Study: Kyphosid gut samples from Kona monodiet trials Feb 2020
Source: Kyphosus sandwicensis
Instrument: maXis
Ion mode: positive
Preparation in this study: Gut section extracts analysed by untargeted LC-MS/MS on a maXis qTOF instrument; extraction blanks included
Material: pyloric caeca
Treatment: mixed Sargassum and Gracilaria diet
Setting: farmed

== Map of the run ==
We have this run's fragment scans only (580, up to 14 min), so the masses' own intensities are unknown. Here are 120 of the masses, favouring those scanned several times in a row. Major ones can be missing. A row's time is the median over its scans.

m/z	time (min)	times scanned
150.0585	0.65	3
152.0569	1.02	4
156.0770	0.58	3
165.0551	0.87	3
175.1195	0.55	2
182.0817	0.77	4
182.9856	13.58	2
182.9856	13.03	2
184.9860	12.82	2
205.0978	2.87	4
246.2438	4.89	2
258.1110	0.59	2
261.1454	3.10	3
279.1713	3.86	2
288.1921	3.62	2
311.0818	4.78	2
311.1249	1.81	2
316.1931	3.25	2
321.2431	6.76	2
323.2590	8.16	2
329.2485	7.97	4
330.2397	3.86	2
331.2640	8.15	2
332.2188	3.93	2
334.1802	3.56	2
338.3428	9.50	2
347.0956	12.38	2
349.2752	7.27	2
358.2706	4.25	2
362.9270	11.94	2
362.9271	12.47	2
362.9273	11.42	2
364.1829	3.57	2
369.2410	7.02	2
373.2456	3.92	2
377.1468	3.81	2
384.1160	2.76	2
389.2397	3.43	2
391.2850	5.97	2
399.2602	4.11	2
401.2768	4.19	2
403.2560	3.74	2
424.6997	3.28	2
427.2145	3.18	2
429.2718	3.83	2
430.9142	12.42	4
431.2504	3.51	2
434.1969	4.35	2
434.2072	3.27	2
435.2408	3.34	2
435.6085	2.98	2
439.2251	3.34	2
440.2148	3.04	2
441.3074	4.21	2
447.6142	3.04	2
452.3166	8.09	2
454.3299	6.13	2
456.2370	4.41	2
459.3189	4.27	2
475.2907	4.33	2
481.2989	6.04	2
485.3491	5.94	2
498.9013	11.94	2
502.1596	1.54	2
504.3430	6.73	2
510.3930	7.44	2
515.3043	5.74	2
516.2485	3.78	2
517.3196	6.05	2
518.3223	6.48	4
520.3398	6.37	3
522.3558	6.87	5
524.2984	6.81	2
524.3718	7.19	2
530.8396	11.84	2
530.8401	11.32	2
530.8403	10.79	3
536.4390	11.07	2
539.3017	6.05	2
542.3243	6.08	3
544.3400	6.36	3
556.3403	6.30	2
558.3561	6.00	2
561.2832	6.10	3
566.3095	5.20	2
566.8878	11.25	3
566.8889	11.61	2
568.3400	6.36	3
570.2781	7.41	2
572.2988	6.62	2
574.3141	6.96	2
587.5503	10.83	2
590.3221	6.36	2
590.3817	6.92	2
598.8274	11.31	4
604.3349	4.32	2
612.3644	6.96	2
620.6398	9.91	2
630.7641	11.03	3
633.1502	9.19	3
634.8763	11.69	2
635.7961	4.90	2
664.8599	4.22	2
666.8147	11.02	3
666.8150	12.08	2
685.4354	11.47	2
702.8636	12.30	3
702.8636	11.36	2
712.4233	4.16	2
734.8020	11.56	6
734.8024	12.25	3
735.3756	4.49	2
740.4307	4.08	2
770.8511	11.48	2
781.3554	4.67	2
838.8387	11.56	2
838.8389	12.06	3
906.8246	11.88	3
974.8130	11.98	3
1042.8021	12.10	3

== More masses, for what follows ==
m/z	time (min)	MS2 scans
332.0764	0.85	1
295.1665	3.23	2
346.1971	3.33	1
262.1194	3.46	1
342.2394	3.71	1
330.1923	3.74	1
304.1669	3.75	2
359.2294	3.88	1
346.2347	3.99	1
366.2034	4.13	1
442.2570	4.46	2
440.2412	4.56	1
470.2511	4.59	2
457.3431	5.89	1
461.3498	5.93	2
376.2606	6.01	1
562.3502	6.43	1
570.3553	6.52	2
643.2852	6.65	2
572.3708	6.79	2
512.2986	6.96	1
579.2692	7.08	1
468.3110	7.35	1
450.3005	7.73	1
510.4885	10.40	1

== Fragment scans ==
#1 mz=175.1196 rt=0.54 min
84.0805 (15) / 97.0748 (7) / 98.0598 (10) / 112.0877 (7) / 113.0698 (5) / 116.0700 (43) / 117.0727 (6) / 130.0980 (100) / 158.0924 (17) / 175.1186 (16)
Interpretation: Arginine, NC(N)=NCCCC(N)C(=O)O; C6H14N4O2, [M+H]+. No standard was run. (p = 0.90). Likely class: Carboxylic acids and derivatives.
Possible structures for C6H14N4O2 [M+H]+ (probability):
- 0.90 Arginine, NC(N)=NCCCC(N)C(=O)O
- 0.10 none of these
Annotated peaks:
- m/z 84.0805 C5H10N+ (loss of CH5N3O2)
- m/z 98.0598 C5H8NO+ (loss of CH7N3O)
- m/z 113.0698 C5H9N2O+ (loss of CH6N2O)
- m/z 116.0700 C5H10NO2+ (*CCCC(N)C(=O)O)
- m/z 130.0980 C5H12N3O+ (loss of CH3NO)
- m/z 158.0924 C6H12N3O2+ (loss of NH3)
- m/z 175.1186 C6H15N4O2+ precursor

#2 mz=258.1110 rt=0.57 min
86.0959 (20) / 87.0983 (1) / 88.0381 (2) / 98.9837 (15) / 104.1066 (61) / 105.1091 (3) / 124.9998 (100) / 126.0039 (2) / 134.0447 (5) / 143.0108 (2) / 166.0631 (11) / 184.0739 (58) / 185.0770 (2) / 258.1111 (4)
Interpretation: Level 2: Glycero-3-phosphocholine | C8H20NO6P | [M+H]+ | C[N+](C)(C)CCOP(=O)([O-])OCC(O)CO. (Lipids and lipid-like molecules > Glycerophospholipids).
Annotated peaks:
- m/z 86.0959 C5H12N+ (loss of C3H9O6P)
- m/z 98.9837 H4O4P+ (loss of C8H17NO2)
- m/z 104.1066 C5H14NO+ choline
- m/z 124.9998 C2H6O4P+ (loss of C6H15NO2)
- m/z 166.0631 C5H13NO3P+ (*P(=O)([O-])OCC[N+](C)(C)C)
- m/z 184.0739 C5H15NO4P+ phosphocholine head group
- m/z 258.1111 C8H21NO6P+ precursor

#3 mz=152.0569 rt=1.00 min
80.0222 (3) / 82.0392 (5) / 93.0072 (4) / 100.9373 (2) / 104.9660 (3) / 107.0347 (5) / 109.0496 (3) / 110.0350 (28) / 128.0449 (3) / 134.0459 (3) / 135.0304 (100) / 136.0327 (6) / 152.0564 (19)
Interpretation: Neutral formula C5H5N5O ([M+H]+); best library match guanine, SMILES Nc1nc(=O)c2[nH]cnc2[nH]1. The spectrum does not separate it from Isoguanine (Nc1nc(=O)[nH]c2nc[nH]c12).
Annotated peaks:
- m/z 110.0350 C4H4N3O+ (loss of CH2N2)
- m/z 134.0459 C5H4N5+ (loss of H2O)
- m/z 135.0304 C5H3N4O+ (loss of NH3)
- m/z 152.0564 C5H6N5O+ precursor

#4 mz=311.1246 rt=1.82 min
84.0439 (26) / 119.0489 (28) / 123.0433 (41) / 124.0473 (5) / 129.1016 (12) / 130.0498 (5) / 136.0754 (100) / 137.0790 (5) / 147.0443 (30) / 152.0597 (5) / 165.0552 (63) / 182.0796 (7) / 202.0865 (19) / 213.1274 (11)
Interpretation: Level 2: Glutamyltyrosine | C14H18N2O6 | [M+H]+ | NC(CCC(=O)NC(Cc1ccc(O)cc1)C(=O)O)C(=O)O. Belongs to Carboxylic acids and derivatives.
Annotated peaks:
- m/z 84.0439 C4H6NO+
- m/z 119.0489 C8H7O+ (loss of C6H12N2O5)
- m/z 123.0433 C7H7O2+ (loss of C7H12N2O4)
- m/z 130.0498 C5H8NO3+ (*C(=O)CCC(N)C(=O)O)
- m/z 136.0754 C8H10NO+ tyrosine immonium
- m/z 147.0443 C9H7O2+ (loss of C5H12N2O4)
- m/z 165.0552 C9H9O3+ (*C(Cc1ccc(O)cc1)C(=O)O)
- m/z 202.0865 C12H12NO2+ (loss of C2H7NO4)

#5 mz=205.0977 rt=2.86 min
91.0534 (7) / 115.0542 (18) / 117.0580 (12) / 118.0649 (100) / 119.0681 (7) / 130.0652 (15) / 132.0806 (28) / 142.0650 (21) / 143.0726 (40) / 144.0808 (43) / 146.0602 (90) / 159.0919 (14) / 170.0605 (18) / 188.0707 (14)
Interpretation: Neutral formula C11H12N2O2 ([M+H]+); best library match Tryptophan, SMILES c1[nH]c2ccccc2c1CC(N)C(=O)O.
Annotated peaks:
- m/z 91.0534 C7H7+ (loss of C4H6N2O2)
- m/z 115.0542 C9H7+ (loss of C2H6N2O2)
- m/z 117.0580 C8H7N+•
- m/z 118.0649 C8H8N+ (*c1c[nH]c2ccccc12)
- m/z 130.0652 C9H8N+ indolylmethyl (quinolinium)
- m/z 132.0806 C9H10N+ (*Cc1c[nH]c2ccccc12)
- m/z 142.0650 C10H8N+ (loss of CH5NO2)
- m/z 143.0726 C10H9N+•
- m/z 144.0808 C10H10N+ (loss of CH3NO2)
- m/z 146.0602 C9H8NO+ (loss of C2H5NO)
- m/z 159.0919 C10H11N2+ tryptophan immonium
- m/z 170.0605 C11H8NO+ (loss of H2O + NH3)
- m/z 188.0707 C11H10NO2+ (loss of NH3)

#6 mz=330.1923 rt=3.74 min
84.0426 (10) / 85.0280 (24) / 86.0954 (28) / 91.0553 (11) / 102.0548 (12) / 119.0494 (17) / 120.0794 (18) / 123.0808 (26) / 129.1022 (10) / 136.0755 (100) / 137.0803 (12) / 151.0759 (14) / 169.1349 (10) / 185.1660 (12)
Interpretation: Probably CAR 9:2;O2, C16H27NO6, as [M+H]+. (p = 0.72).
Annotated peaks:
- m/z 85.0280 C4H5O2+
- m/z 86.0954 C5H12N+
- m/z 102.0548 C4H8NO2+
- m/z 119.0494 C8H7O+
- m/z 123.0808 C8H11O+
- m/z 136.0755 C8H10NO+ (loss of C8H18O5)
- m/z 151.0759 C9H11O2+ (loss of C7H17NO4)

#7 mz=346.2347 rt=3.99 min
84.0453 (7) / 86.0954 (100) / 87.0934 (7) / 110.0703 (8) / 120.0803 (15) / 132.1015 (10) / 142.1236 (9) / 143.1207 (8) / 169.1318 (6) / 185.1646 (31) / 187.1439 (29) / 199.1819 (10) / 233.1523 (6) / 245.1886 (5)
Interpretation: [M+H]+ of C16H31N3O5; a weak lead is Thr-Ile-Leu, CCC(C)C(NC(=O)C(N)C(C)O)C(=O)NC(CC(C)C)C(=O)O or something close to it. (p = 0.50).
Annotated peaks:
- m/z 86.0954 C5H12N+
- m/z 110.0703 C5H8N3+
- m/z 120.0803 C8H10N+
- m/z 132.1015 C6H14NO2+
- m/z 185.1646 C10H21N2O+ (loss of C6H11NO4)
- m/z 187.1439 C9H19N2O2+ (loss of C7H13NO3)
- m/z 233.1523 C15H21O2+

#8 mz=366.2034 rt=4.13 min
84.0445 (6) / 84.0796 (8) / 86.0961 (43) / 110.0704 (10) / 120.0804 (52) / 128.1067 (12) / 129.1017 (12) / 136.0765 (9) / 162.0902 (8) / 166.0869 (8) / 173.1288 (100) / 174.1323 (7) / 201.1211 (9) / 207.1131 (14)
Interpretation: [M+H]+ of C18H27N3O5; a weak lead is Ser-Leu-Phe, CC(C)CC(NC(=O)C(N)CO)C(=O)NC(Cc1ccccc1)C(=O)O or something close to it. (p = 0.52).
Possible structures for C18H27N3O5 [M+H]+ (probability):
- 0.26 Ser-Leu-Phe, CC(C)CC(NC(=O)C(N)CO)C(=O)NC(Cc1ccccc1)C(=O)O
- 0.07 Ser-Ile-Phe, CCC(C)C(NC(=O)C(N)CO)C(=O)NC(Cc1ccccc1)C(=O)O
- 0.67 none of these
Annotated peaks:
- m/z 84.0445 C4H6NO+
- m/z 84.0796 C5H10N+
- m/z 86.0961 C5H12N+
- m/z 110.0704 C5H8N3+
- m/z 120.0804 C8H10N+
- m/z 128.1067 C7H14NO+
- m/z 129.1017 C6H13N2O+
- m/z 162.0902 C10H12NO+
- m/z 166.0869 C9H12NO2+
- m/z 173.1288 C8H17N2O2+ (loss of C10H11NO3)
- m/z 207.1131 C11H15N2O2+ (loss of C7H13NO3)

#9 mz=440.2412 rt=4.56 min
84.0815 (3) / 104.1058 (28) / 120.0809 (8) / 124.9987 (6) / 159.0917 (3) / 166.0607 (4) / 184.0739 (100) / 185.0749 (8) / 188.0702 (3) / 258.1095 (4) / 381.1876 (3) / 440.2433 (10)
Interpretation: A weak lead: PC 11:0, C19H38NO8P, [M+H]+. A better scan would help confirm this. (p = 0.89).
Annotated peaks:
- m/z 120.0809 C8H10N+
- m/z 124.9987 C2H6O4P+
- m/z 184.0739 C5H15NO4P+
- m/z 440.2433 C19H39NO8P+ precursor

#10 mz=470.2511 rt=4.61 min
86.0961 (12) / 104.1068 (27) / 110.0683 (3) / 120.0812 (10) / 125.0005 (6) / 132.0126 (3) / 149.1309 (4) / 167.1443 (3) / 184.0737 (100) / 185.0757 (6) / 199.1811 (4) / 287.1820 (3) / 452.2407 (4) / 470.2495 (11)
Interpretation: A weak lead: LPC 12:1;O2, C20H40NO9P, [M+H]+. (p = 0.55).
Annotated peaks:
- m/z 86.0961 C5H12N+
- m/z 104.1068 C5H14NO+
- m/z 120.0812 C8H10N+
- m/z 125.0005 C2H6O4P+
- m/z 184.0737 C5H15NO4P+
- m/z 452.2407 C20H39NO8P+ (loss of H2O)
- m/z 470.2495 C20H41NO9P+ precursor

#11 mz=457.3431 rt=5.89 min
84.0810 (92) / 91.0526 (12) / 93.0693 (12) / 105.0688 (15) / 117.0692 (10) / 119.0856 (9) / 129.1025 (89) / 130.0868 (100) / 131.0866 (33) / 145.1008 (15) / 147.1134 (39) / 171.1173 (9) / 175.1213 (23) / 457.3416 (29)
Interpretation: C28H44N2O3, [M+H]+: FA 22:6 amide of lysine or an isomer (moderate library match). (N-acyl amide).
Annotated peaks:
- m/z 84.0810 C5H10N+
- m/z 93.0693 C7H9+
- m/z 105.0688 C8H9+
- m/z 117.0692 C9H9+
- m/z 119.0856 C9H11+
- m/z 129.1025 C6H13N2O+
- m/z 130.0868 C6H12NO2+
- m/z 145.1008 C11H13+
- m/z 147.1134 C6H15N2O2+
- m/z 171.1173 C13H15+
- m/z 457.3416 C28H45N2O3+ precursor

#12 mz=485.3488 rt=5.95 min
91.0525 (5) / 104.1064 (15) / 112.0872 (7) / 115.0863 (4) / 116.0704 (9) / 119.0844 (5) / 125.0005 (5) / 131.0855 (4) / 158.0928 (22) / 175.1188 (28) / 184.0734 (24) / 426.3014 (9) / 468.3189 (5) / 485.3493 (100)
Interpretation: [M+H]+ of C28H44N4O3. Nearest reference: FA 22:6 amide of arginine; the fit is partial. Double-bond position and branching are not determined. Compound class: N-acyl amide.
Annotated peaks:
- m/z 112.0872 C5H10N3+
- m/z 115.0863 C5H11N2O+
- m/z 116.0704 C5H10NO2+
- m/z 119.0844 C9H11+
- m/z 131.0855 C10H11+
- m/z 158.0928 C6H12N3O2+
- m/z 175.1188 C6H15N4O2+
- m/z 426.3014 C27H40NO3+ (loss of CH5N3)
- m/z 468.3189 C28H42N3O3+ (loss of NH3)
- m/z 485.3493 C28H45N4O3+ precursor

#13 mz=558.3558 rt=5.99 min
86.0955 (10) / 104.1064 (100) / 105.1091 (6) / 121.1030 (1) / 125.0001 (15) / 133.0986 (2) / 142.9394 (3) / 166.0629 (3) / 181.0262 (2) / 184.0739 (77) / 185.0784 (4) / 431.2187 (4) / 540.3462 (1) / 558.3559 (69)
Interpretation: lysophosphatidylcholine; LPC 21:4; C29H52NO7P; [M+H]+.
Annotated peaks:
- m/z 86.0955 C5H12N+
- m/z 104.1064 C5H14NO+
- m/z 125.0001 C2H6O4P+
- m/z 184.0739 C5H15NO4P+
- m/z 558.3559 C29H53NO7P+ precursor

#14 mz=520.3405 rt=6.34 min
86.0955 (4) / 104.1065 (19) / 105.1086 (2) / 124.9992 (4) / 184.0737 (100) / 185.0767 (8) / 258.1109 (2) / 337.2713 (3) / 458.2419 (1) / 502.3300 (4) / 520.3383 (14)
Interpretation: Fragments are those of a lysophosphatidylcholine. Mass fits LPC 18:2, C26H50NO7P, as [M+H]+.
Annotated peaks:
- m/z 104.1065 C5H14NO+
- m/z 184.0737 C5H15NO4P+
- m/z 520.3383 C26H51NO7P+ precursor

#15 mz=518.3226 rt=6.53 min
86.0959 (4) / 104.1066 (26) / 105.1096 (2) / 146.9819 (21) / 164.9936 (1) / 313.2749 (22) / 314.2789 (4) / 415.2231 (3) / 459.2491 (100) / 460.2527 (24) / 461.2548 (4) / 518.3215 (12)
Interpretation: C24H50NO7P, [M+Na]+: LPC 16:0 or an isomer (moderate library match). Belongs to lysophosphatidylcholine.
Annotated peaks:
- m/z 86.0959 C5H12N+
- m/z 104.1066 C5H14NO+
- m/z 146.9819 C2H5NaO4P+
- m/z 459.2491 C21H41NaO7P+ (loss of C3H9N)
- m/z 518.3215 C24H50NNaO7P+ precursor

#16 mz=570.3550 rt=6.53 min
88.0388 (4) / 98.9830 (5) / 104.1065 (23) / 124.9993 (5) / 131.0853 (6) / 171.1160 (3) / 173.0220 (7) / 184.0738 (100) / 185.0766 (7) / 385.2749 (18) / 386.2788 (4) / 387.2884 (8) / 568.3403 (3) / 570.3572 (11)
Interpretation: Lipid: LPC 22:5 (C30H52NO7P, [M+H]+).
Annotated peaks:
- m/z 88.0388 C3H6NO2+
- m/z 98.9830 H4O4P+
- m/z 104.1065 C5H14NO+
- m/z 124.9993 C2H6O4P+
- m/z 131.0853 C10H11+
- m/z 184.0738 C5H15NO4P+
- m/z 387.2884 C25H39O3+ (loss of C5H14NO4P)
- m/z 570.3572 C30H53NO7P+ precursor

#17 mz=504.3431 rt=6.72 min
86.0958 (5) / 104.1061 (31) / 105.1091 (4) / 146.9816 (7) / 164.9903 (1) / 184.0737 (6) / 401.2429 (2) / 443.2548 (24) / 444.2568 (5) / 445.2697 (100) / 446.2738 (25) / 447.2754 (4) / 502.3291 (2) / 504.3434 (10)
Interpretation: A weak lead: LPC O-16:0, C24H52NO6P, [M+Na]+. (p = 0.62).
Annotated peaks:
- m/z 86.0958 C5H12N+
- m/z 104.1061 C5H14NO+
- m/z 146.9816 C2H5NaO4P+
- m/z 445.2697 C21H43NaO6P+ (loss of C3H9N)
- m/z 504.3434 C24H52NNaO6P+ precursor

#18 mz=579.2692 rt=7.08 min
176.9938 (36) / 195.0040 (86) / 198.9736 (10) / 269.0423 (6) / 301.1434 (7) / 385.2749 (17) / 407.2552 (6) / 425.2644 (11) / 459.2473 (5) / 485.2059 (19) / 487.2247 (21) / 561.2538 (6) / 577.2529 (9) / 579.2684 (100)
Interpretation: A weak lead: LPG 22:6, C28H45O9P, [M+Na]+. A better scan would help confirm this. (p = 0.53).
Annotated peaks:
- m/z 301.1434 C18H21O4+
- m/z 385.2749 C25H37O3+ (loss of C3H8NaO6P)
- m/z 459.2473 C21H41NaO7P+ (loss of C7H4O2)
- m/z 487.2247 C27H36O6P+
- m/z 579.2684 C28H45NaO9P+ precursor

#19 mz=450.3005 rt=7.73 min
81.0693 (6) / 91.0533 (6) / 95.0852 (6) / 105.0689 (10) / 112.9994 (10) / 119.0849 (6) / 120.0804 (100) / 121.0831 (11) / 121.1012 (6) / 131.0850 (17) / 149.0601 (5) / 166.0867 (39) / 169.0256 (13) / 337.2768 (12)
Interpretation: [M+H]+ of C29H39NO3. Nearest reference: FA 20:5 amide of phenylalanine; the fit is partial. Compound class: N-acyl amide.
Annotated peaks:
- m/z 81.0693 C6H9+
- m/z 91.0533 C7H7+
- m/z 95.0852 C7H11+
- m/z 105.0689 C8H9+
- m/z 119.0849 C9H11+
- m/z 120.0804 C8H10N+
- m/z 131.0850 C10H11+
- m/z 149.0601 C9H9O2+
- m/z 166.0867 C9H12NO2+

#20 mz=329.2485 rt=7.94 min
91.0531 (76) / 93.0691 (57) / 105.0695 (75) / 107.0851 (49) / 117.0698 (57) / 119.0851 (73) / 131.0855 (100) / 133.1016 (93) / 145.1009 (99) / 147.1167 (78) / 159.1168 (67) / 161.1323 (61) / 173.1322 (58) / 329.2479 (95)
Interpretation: FA 22:6, C22H32O2, [M+H]+ (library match). Double-bond position and branching are not determined.
Annotated peaks:
- m/z 91.0531 C7H7+
- m/z 93.0691 C7H9+
- m/z 105.0695 C8H9+
- m/z 107.0851 C8H11+
- m/z 117.0698 C9H9+
- m/z 119.0851 C9H11+
- m/z 131.0855 C10H11+ (loss of C12H22O2)
- m/z 133.1016 C10H13+ (loss of C12H20O2)
- m/z 145.1009 C11H13+ (loss of C11H20O2)
- m/z 147.1167 C11H15+ (loss of C11H18O2)
- m/z 159.1168 C12H15+ (loss of C10H18O2)
- m/z 161.1323 C12H17+ (loss of C10H16O2)
- m/z 173.1322 C13H17+ (loss of C9H16O2)
- m/z 329.2479 C22H33O2+ precursor

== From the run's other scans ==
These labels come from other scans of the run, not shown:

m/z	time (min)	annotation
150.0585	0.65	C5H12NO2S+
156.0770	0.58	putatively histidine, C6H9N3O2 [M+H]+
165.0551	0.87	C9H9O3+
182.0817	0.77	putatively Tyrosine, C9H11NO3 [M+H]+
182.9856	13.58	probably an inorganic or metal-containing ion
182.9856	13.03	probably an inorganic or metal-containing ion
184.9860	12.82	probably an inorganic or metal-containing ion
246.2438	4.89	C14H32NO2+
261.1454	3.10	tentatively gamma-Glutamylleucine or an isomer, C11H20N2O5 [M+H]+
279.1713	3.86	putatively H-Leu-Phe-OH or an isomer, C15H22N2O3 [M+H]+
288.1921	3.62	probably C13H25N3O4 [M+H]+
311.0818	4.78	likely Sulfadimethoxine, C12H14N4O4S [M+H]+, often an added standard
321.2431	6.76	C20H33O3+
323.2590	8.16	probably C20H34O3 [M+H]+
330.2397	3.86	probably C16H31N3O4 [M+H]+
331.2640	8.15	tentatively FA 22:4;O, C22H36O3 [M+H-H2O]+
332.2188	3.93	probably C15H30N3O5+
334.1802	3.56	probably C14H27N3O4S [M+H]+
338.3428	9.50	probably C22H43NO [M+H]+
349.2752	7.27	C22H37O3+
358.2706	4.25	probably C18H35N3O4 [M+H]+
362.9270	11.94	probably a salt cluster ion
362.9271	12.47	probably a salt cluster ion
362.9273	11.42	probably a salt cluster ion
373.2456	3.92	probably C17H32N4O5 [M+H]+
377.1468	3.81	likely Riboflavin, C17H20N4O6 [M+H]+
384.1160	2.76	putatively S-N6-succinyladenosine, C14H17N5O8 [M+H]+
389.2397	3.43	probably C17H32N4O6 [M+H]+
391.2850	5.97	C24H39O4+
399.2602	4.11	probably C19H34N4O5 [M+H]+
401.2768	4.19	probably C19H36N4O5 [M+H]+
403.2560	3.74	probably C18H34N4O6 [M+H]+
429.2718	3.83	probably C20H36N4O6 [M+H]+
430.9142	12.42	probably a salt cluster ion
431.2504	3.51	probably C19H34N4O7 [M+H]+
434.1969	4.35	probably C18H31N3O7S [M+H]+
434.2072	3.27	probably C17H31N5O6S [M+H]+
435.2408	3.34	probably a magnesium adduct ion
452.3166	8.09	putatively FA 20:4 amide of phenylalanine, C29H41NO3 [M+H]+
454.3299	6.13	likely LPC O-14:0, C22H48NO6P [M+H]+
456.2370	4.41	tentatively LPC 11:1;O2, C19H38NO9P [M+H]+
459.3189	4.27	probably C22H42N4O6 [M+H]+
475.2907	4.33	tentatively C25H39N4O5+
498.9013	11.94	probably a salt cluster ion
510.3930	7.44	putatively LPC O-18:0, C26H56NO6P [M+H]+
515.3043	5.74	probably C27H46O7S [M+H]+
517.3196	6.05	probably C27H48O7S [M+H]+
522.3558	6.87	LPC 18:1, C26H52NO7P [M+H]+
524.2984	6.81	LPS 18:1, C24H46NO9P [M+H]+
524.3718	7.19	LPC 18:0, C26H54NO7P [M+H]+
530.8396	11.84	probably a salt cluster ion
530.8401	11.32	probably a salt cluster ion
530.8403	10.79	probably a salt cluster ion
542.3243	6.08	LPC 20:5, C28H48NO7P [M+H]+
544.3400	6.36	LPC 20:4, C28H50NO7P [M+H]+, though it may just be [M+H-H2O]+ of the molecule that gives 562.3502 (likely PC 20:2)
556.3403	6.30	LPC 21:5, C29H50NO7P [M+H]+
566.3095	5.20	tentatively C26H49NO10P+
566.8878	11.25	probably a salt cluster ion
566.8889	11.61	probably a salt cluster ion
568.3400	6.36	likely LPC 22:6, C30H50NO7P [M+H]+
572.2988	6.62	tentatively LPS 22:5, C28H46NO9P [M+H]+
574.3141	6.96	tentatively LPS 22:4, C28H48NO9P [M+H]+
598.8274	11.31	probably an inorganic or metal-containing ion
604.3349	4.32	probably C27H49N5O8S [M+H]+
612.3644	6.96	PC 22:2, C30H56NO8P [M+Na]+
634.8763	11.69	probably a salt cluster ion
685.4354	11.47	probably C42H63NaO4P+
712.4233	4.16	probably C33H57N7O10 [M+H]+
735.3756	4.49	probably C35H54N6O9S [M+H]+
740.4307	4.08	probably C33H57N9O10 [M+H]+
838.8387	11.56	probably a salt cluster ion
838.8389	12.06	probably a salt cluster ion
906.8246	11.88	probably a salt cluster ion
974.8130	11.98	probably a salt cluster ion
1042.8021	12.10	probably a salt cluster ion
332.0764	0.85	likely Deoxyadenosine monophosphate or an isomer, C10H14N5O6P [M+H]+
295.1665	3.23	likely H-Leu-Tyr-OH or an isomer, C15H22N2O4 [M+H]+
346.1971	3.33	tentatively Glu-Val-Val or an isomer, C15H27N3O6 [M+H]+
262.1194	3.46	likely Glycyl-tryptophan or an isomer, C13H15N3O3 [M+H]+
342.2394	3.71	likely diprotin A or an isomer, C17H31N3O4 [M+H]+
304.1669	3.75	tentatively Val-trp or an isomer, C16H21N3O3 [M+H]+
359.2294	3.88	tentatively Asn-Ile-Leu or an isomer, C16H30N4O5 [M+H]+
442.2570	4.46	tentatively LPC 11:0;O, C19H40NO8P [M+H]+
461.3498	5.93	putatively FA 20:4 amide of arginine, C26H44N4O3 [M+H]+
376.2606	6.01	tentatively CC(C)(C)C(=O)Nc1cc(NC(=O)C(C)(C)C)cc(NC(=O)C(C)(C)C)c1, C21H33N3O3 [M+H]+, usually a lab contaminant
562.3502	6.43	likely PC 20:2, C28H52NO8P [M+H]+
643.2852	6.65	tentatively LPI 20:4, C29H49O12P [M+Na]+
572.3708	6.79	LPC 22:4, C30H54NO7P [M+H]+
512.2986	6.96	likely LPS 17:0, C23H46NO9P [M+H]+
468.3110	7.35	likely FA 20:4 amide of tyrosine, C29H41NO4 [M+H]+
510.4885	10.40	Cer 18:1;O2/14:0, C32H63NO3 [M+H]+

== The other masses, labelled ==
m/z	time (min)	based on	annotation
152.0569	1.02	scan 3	putatively guanine or an isomer, C5H5N5O [M+H]+
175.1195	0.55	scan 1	Arginine, C6H14N4O2 [M+H]+
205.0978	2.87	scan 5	putatively Tryptophan, C11H12N2O2 [M+H]+
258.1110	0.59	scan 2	putatively Glycero-3-phosphocholine, C8H20NO6P [M+H]+
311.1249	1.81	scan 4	putatively Glutamyltyrosine, C14H18N2O6 [M+H]+
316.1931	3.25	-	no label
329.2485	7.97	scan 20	putatively FA 22:6, C22H32O2 [M+H]+
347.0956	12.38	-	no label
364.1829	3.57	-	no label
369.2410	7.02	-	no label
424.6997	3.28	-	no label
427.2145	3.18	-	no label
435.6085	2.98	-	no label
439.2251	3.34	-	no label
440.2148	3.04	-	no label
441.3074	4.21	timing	probably [M+H-H2O]+ of the molecule that gives 459.3189 (C22H42N4O6)
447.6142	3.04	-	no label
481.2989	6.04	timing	probably [M+H-2H2O]+ of the molecule that gives 517.3196 (C27H48O7S)
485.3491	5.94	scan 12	tentatively FA 22:6 amide of arginine or an isomer, C28H44N4O3 [M+H]+
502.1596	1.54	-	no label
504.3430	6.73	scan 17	tentatively LPC O-16:0, C24H52NO6P [M+Na]+
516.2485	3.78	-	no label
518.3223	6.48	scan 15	tentatively LPC 16:0 or an isomer, C24H50NO7P [M+Na]+
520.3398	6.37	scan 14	LPC 18:2, C26H50NO7P [M+H]+
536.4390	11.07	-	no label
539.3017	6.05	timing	probably [M+Na]+ of the molecule that gives 517.3196 (C27H48O7S)
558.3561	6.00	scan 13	LPC 21:4, C29H52NO7P [M+H]+
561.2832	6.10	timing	probably [M+2Na-H]+ of the molecule that gives 517.3196 (C27H48O7S)
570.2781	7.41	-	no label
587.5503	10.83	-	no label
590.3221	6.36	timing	probably [M+Na]+ of the molecule that gives 568.3400 (likely LPC 22:6)
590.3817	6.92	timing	probably [M+H]+ of the molecule that gives 612.3644 (PC 22:2)
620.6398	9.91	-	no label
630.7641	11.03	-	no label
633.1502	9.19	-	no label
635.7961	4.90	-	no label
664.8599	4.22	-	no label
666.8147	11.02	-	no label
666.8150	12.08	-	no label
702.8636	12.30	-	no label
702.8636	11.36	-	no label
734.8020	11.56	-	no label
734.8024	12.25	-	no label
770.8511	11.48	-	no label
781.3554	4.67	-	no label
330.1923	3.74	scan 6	likely CAR 9:2;O2, C16H27NO6 [M+H]+
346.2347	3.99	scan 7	tentatively Thr-Ile-Leu or an isomer, C16H31N3O5 [M+H]+
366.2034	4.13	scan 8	tentatively Ser-Leu-Phe or an isomer, C18H27N3O5 [M+H]+
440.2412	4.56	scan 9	tentatively PC 11:0, C19H38NO8P [M+H]+
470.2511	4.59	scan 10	tentatively LPC 12:1;O2, C20H40NO9P [M+H]+
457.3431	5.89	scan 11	tentatively FA 22:6 amide of lysine or an isomer, C28H44N2O3 [M+H]+
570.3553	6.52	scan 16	LPC 22:5, C30H52NO7P [M+H]+
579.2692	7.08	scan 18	tentatively LPG 22:6, C28H45O9P [M+Na]+
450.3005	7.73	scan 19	tentatively FA 20:5 amide of phenylalanine or an isomer, C29H39NO3 [M+H]+

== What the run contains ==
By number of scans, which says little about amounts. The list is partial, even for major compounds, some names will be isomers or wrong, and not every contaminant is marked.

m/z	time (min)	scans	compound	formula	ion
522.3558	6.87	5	LPC 18:1	C26H52NO7P	[M+H]+
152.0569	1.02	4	putatively guanine or an isomer	C5H5N5O	[M+H]+
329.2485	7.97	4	putatively FA 22:6	C22H32O2	[M+H]+
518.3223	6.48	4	tentatively LPC 16:0 or an isomer	C24H50NO7P	[M+Na]+
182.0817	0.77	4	putatively Tyrosine	C9H11NO3	[M+H]+
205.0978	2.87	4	putatively Tryptophan	C11H12N2O2	[M+H]+
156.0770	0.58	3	putatively histidine	C6H9N3O2	[M+H]+
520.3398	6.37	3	LPC 18:2	C26H50NO7P	[M+H]+
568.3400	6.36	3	likely LPC 22:6	C30H50NO7P	[M+H]+
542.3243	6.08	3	LPC 20:5	C28H48NO7P	[M+H]+
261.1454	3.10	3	tentatively gamma-Glutamylleucine or an isomer	C11H20N2O5	[M+H]+
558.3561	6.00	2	LPC 21:4	C29H52NO7P	[M+H]+
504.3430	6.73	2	tentatively LPC O-16:0	C24H52NO6P	[M+Na]+
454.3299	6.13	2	likely LPC O-14:0	C22H48NO6P	[M+H]+
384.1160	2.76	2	putatively S-N6-succinyladenosine	C14H17N5O8	[M+H]+
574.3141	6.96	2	tentatively LPS 22:4	C28H48NO9P	[M+H]+
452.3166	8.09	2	putatively FA 20:4 amide of phenylalanine	C29H41NO3	[M+H]+
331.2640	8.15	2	tentatively FA 22:4;O	C22H36O3	[M+H-H2O]+
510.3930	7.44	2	putatively LPC O-18:0	C26H56NO6P	[M+H]+
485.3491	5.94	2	tentatively FA 22:6 amide of arginine or an isomer	C28H44N4O3	[M+H]+
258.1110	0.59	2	putatively Glycero-3-phosphocholine	C8H20NO6P	[M+H]+
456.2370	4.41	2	tentatively LPC 11:1;O2	C19H38NO9P	[M+H]+
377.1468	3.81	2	likely Riboflavin	C17H20N4O6	[M+H]+
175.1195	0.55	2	Arginine	C6H14N4O2	[M+H]+
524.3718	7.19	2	LPC 18:0	C26H54NO7P	[M+H]+
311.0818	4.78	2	likely Sulfadimethoxine, often an added standard	C12H14N4O4S	[M+H]+
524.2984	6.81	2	LPS 18:1	C24H46NO9P	[M+H]+
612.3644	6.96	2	PC 22:2	C30H56NO8P	[M+Na]+
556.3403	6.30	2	LPC 21:5	C29H50NO7P	[M+H]+
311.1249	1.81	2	putatively Glutamyltyrosine	C14H18N2O6	[M+H]+
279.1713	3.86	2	putatively H-Leu-Phe-OH or an isomer	C15H22N2O3	[M+H]+
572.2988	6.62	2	tentatively LPS 22:5	C28H46NO9P	[M+H]+
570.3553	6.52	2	LPC 22:5	C30H52NO7P	[M+H]+
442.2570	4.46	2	tentatively LPC 11:0;O	C19H40NO8P	[M+H]+
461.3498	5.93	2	putatively FA 20:4 amide of arginine	C26H44N4O3	[M+H]+
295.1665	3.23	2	likely H-Leu-Tyr-OH or an isomer	C15H22N2O4	[M+H]+
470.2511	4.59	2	tentatively LPC 12:1;O2	C20H40NO9P	[M+H]+
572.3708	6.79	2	LPC 22:4	C30H54NO7P	[M+H]+
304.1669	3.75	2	tentatively Val-trp or an isomer	C16H21N3O3	[M+H]+
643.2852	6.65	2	tentatively LPI 20:4	C29H49O12P	[M+Na]+
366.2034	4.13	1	tentatively Ser-Leu-Phe or an isomer	C18H27N3O5	[M+H]+
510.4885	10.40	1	Cer 18:1;O2/14:0	C32H63NO3	[M+H]+
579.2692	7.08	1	tentatively LPG 22:6	C28H45O9P	[M+Na]+
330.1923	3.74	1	likely CAR 9:2;O2	C16H27NO6	[M+H]+
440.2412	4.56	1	tentatively PC 11:0	C19H38NO8P	[M+H]+
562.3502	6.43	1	likely PC 20:2	C28H52NO8P	[M+H]+
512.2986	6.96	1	likely LPS 17:0	C23H46NO9P	[M+H]+
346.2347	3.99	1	tentatively Thr-Ile-Leu or an isomer	C16H31N3O5	[M+H]+
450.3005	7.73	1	tentatively FA 20:5 amide of phenylalanine or an isomer	C29H39NO3	[M+H]+
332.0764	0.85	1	likely Deoxyadenosine monophosphate or an isomer	C10H14N5O6P	[M+H]+
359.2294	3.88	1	tentatively Asn-Ile-Leu or an isomer	C16H30N4O5	[M+H]+
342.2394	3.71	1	likely diprotin A or an isomer	C17H31N3O4	[M+H]+
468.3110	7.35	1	likely FA 20:4 amide of tyrosine	C29H41NO4	[M+H]+
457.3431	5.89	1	tentatively FA 22:6 amide of lysine or an isomer	C28H44N2O3	[M+H]+
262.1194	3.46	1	likely Glycyl-tryptophan or an isomer	C13H15N3O3	[M+H]+
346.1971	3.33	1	tentatively Glu-Val-Val or an isomer	C15H27N3O6	[M+H]+
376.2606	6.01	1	tentatively CC(C)(C)C(=O)Nc1cc(NC(=O)C(C)(C)C)cc(NC(=O)C(C)(C)C)c1, usually a lab contaminant	C21H33N3O3	[M+H]+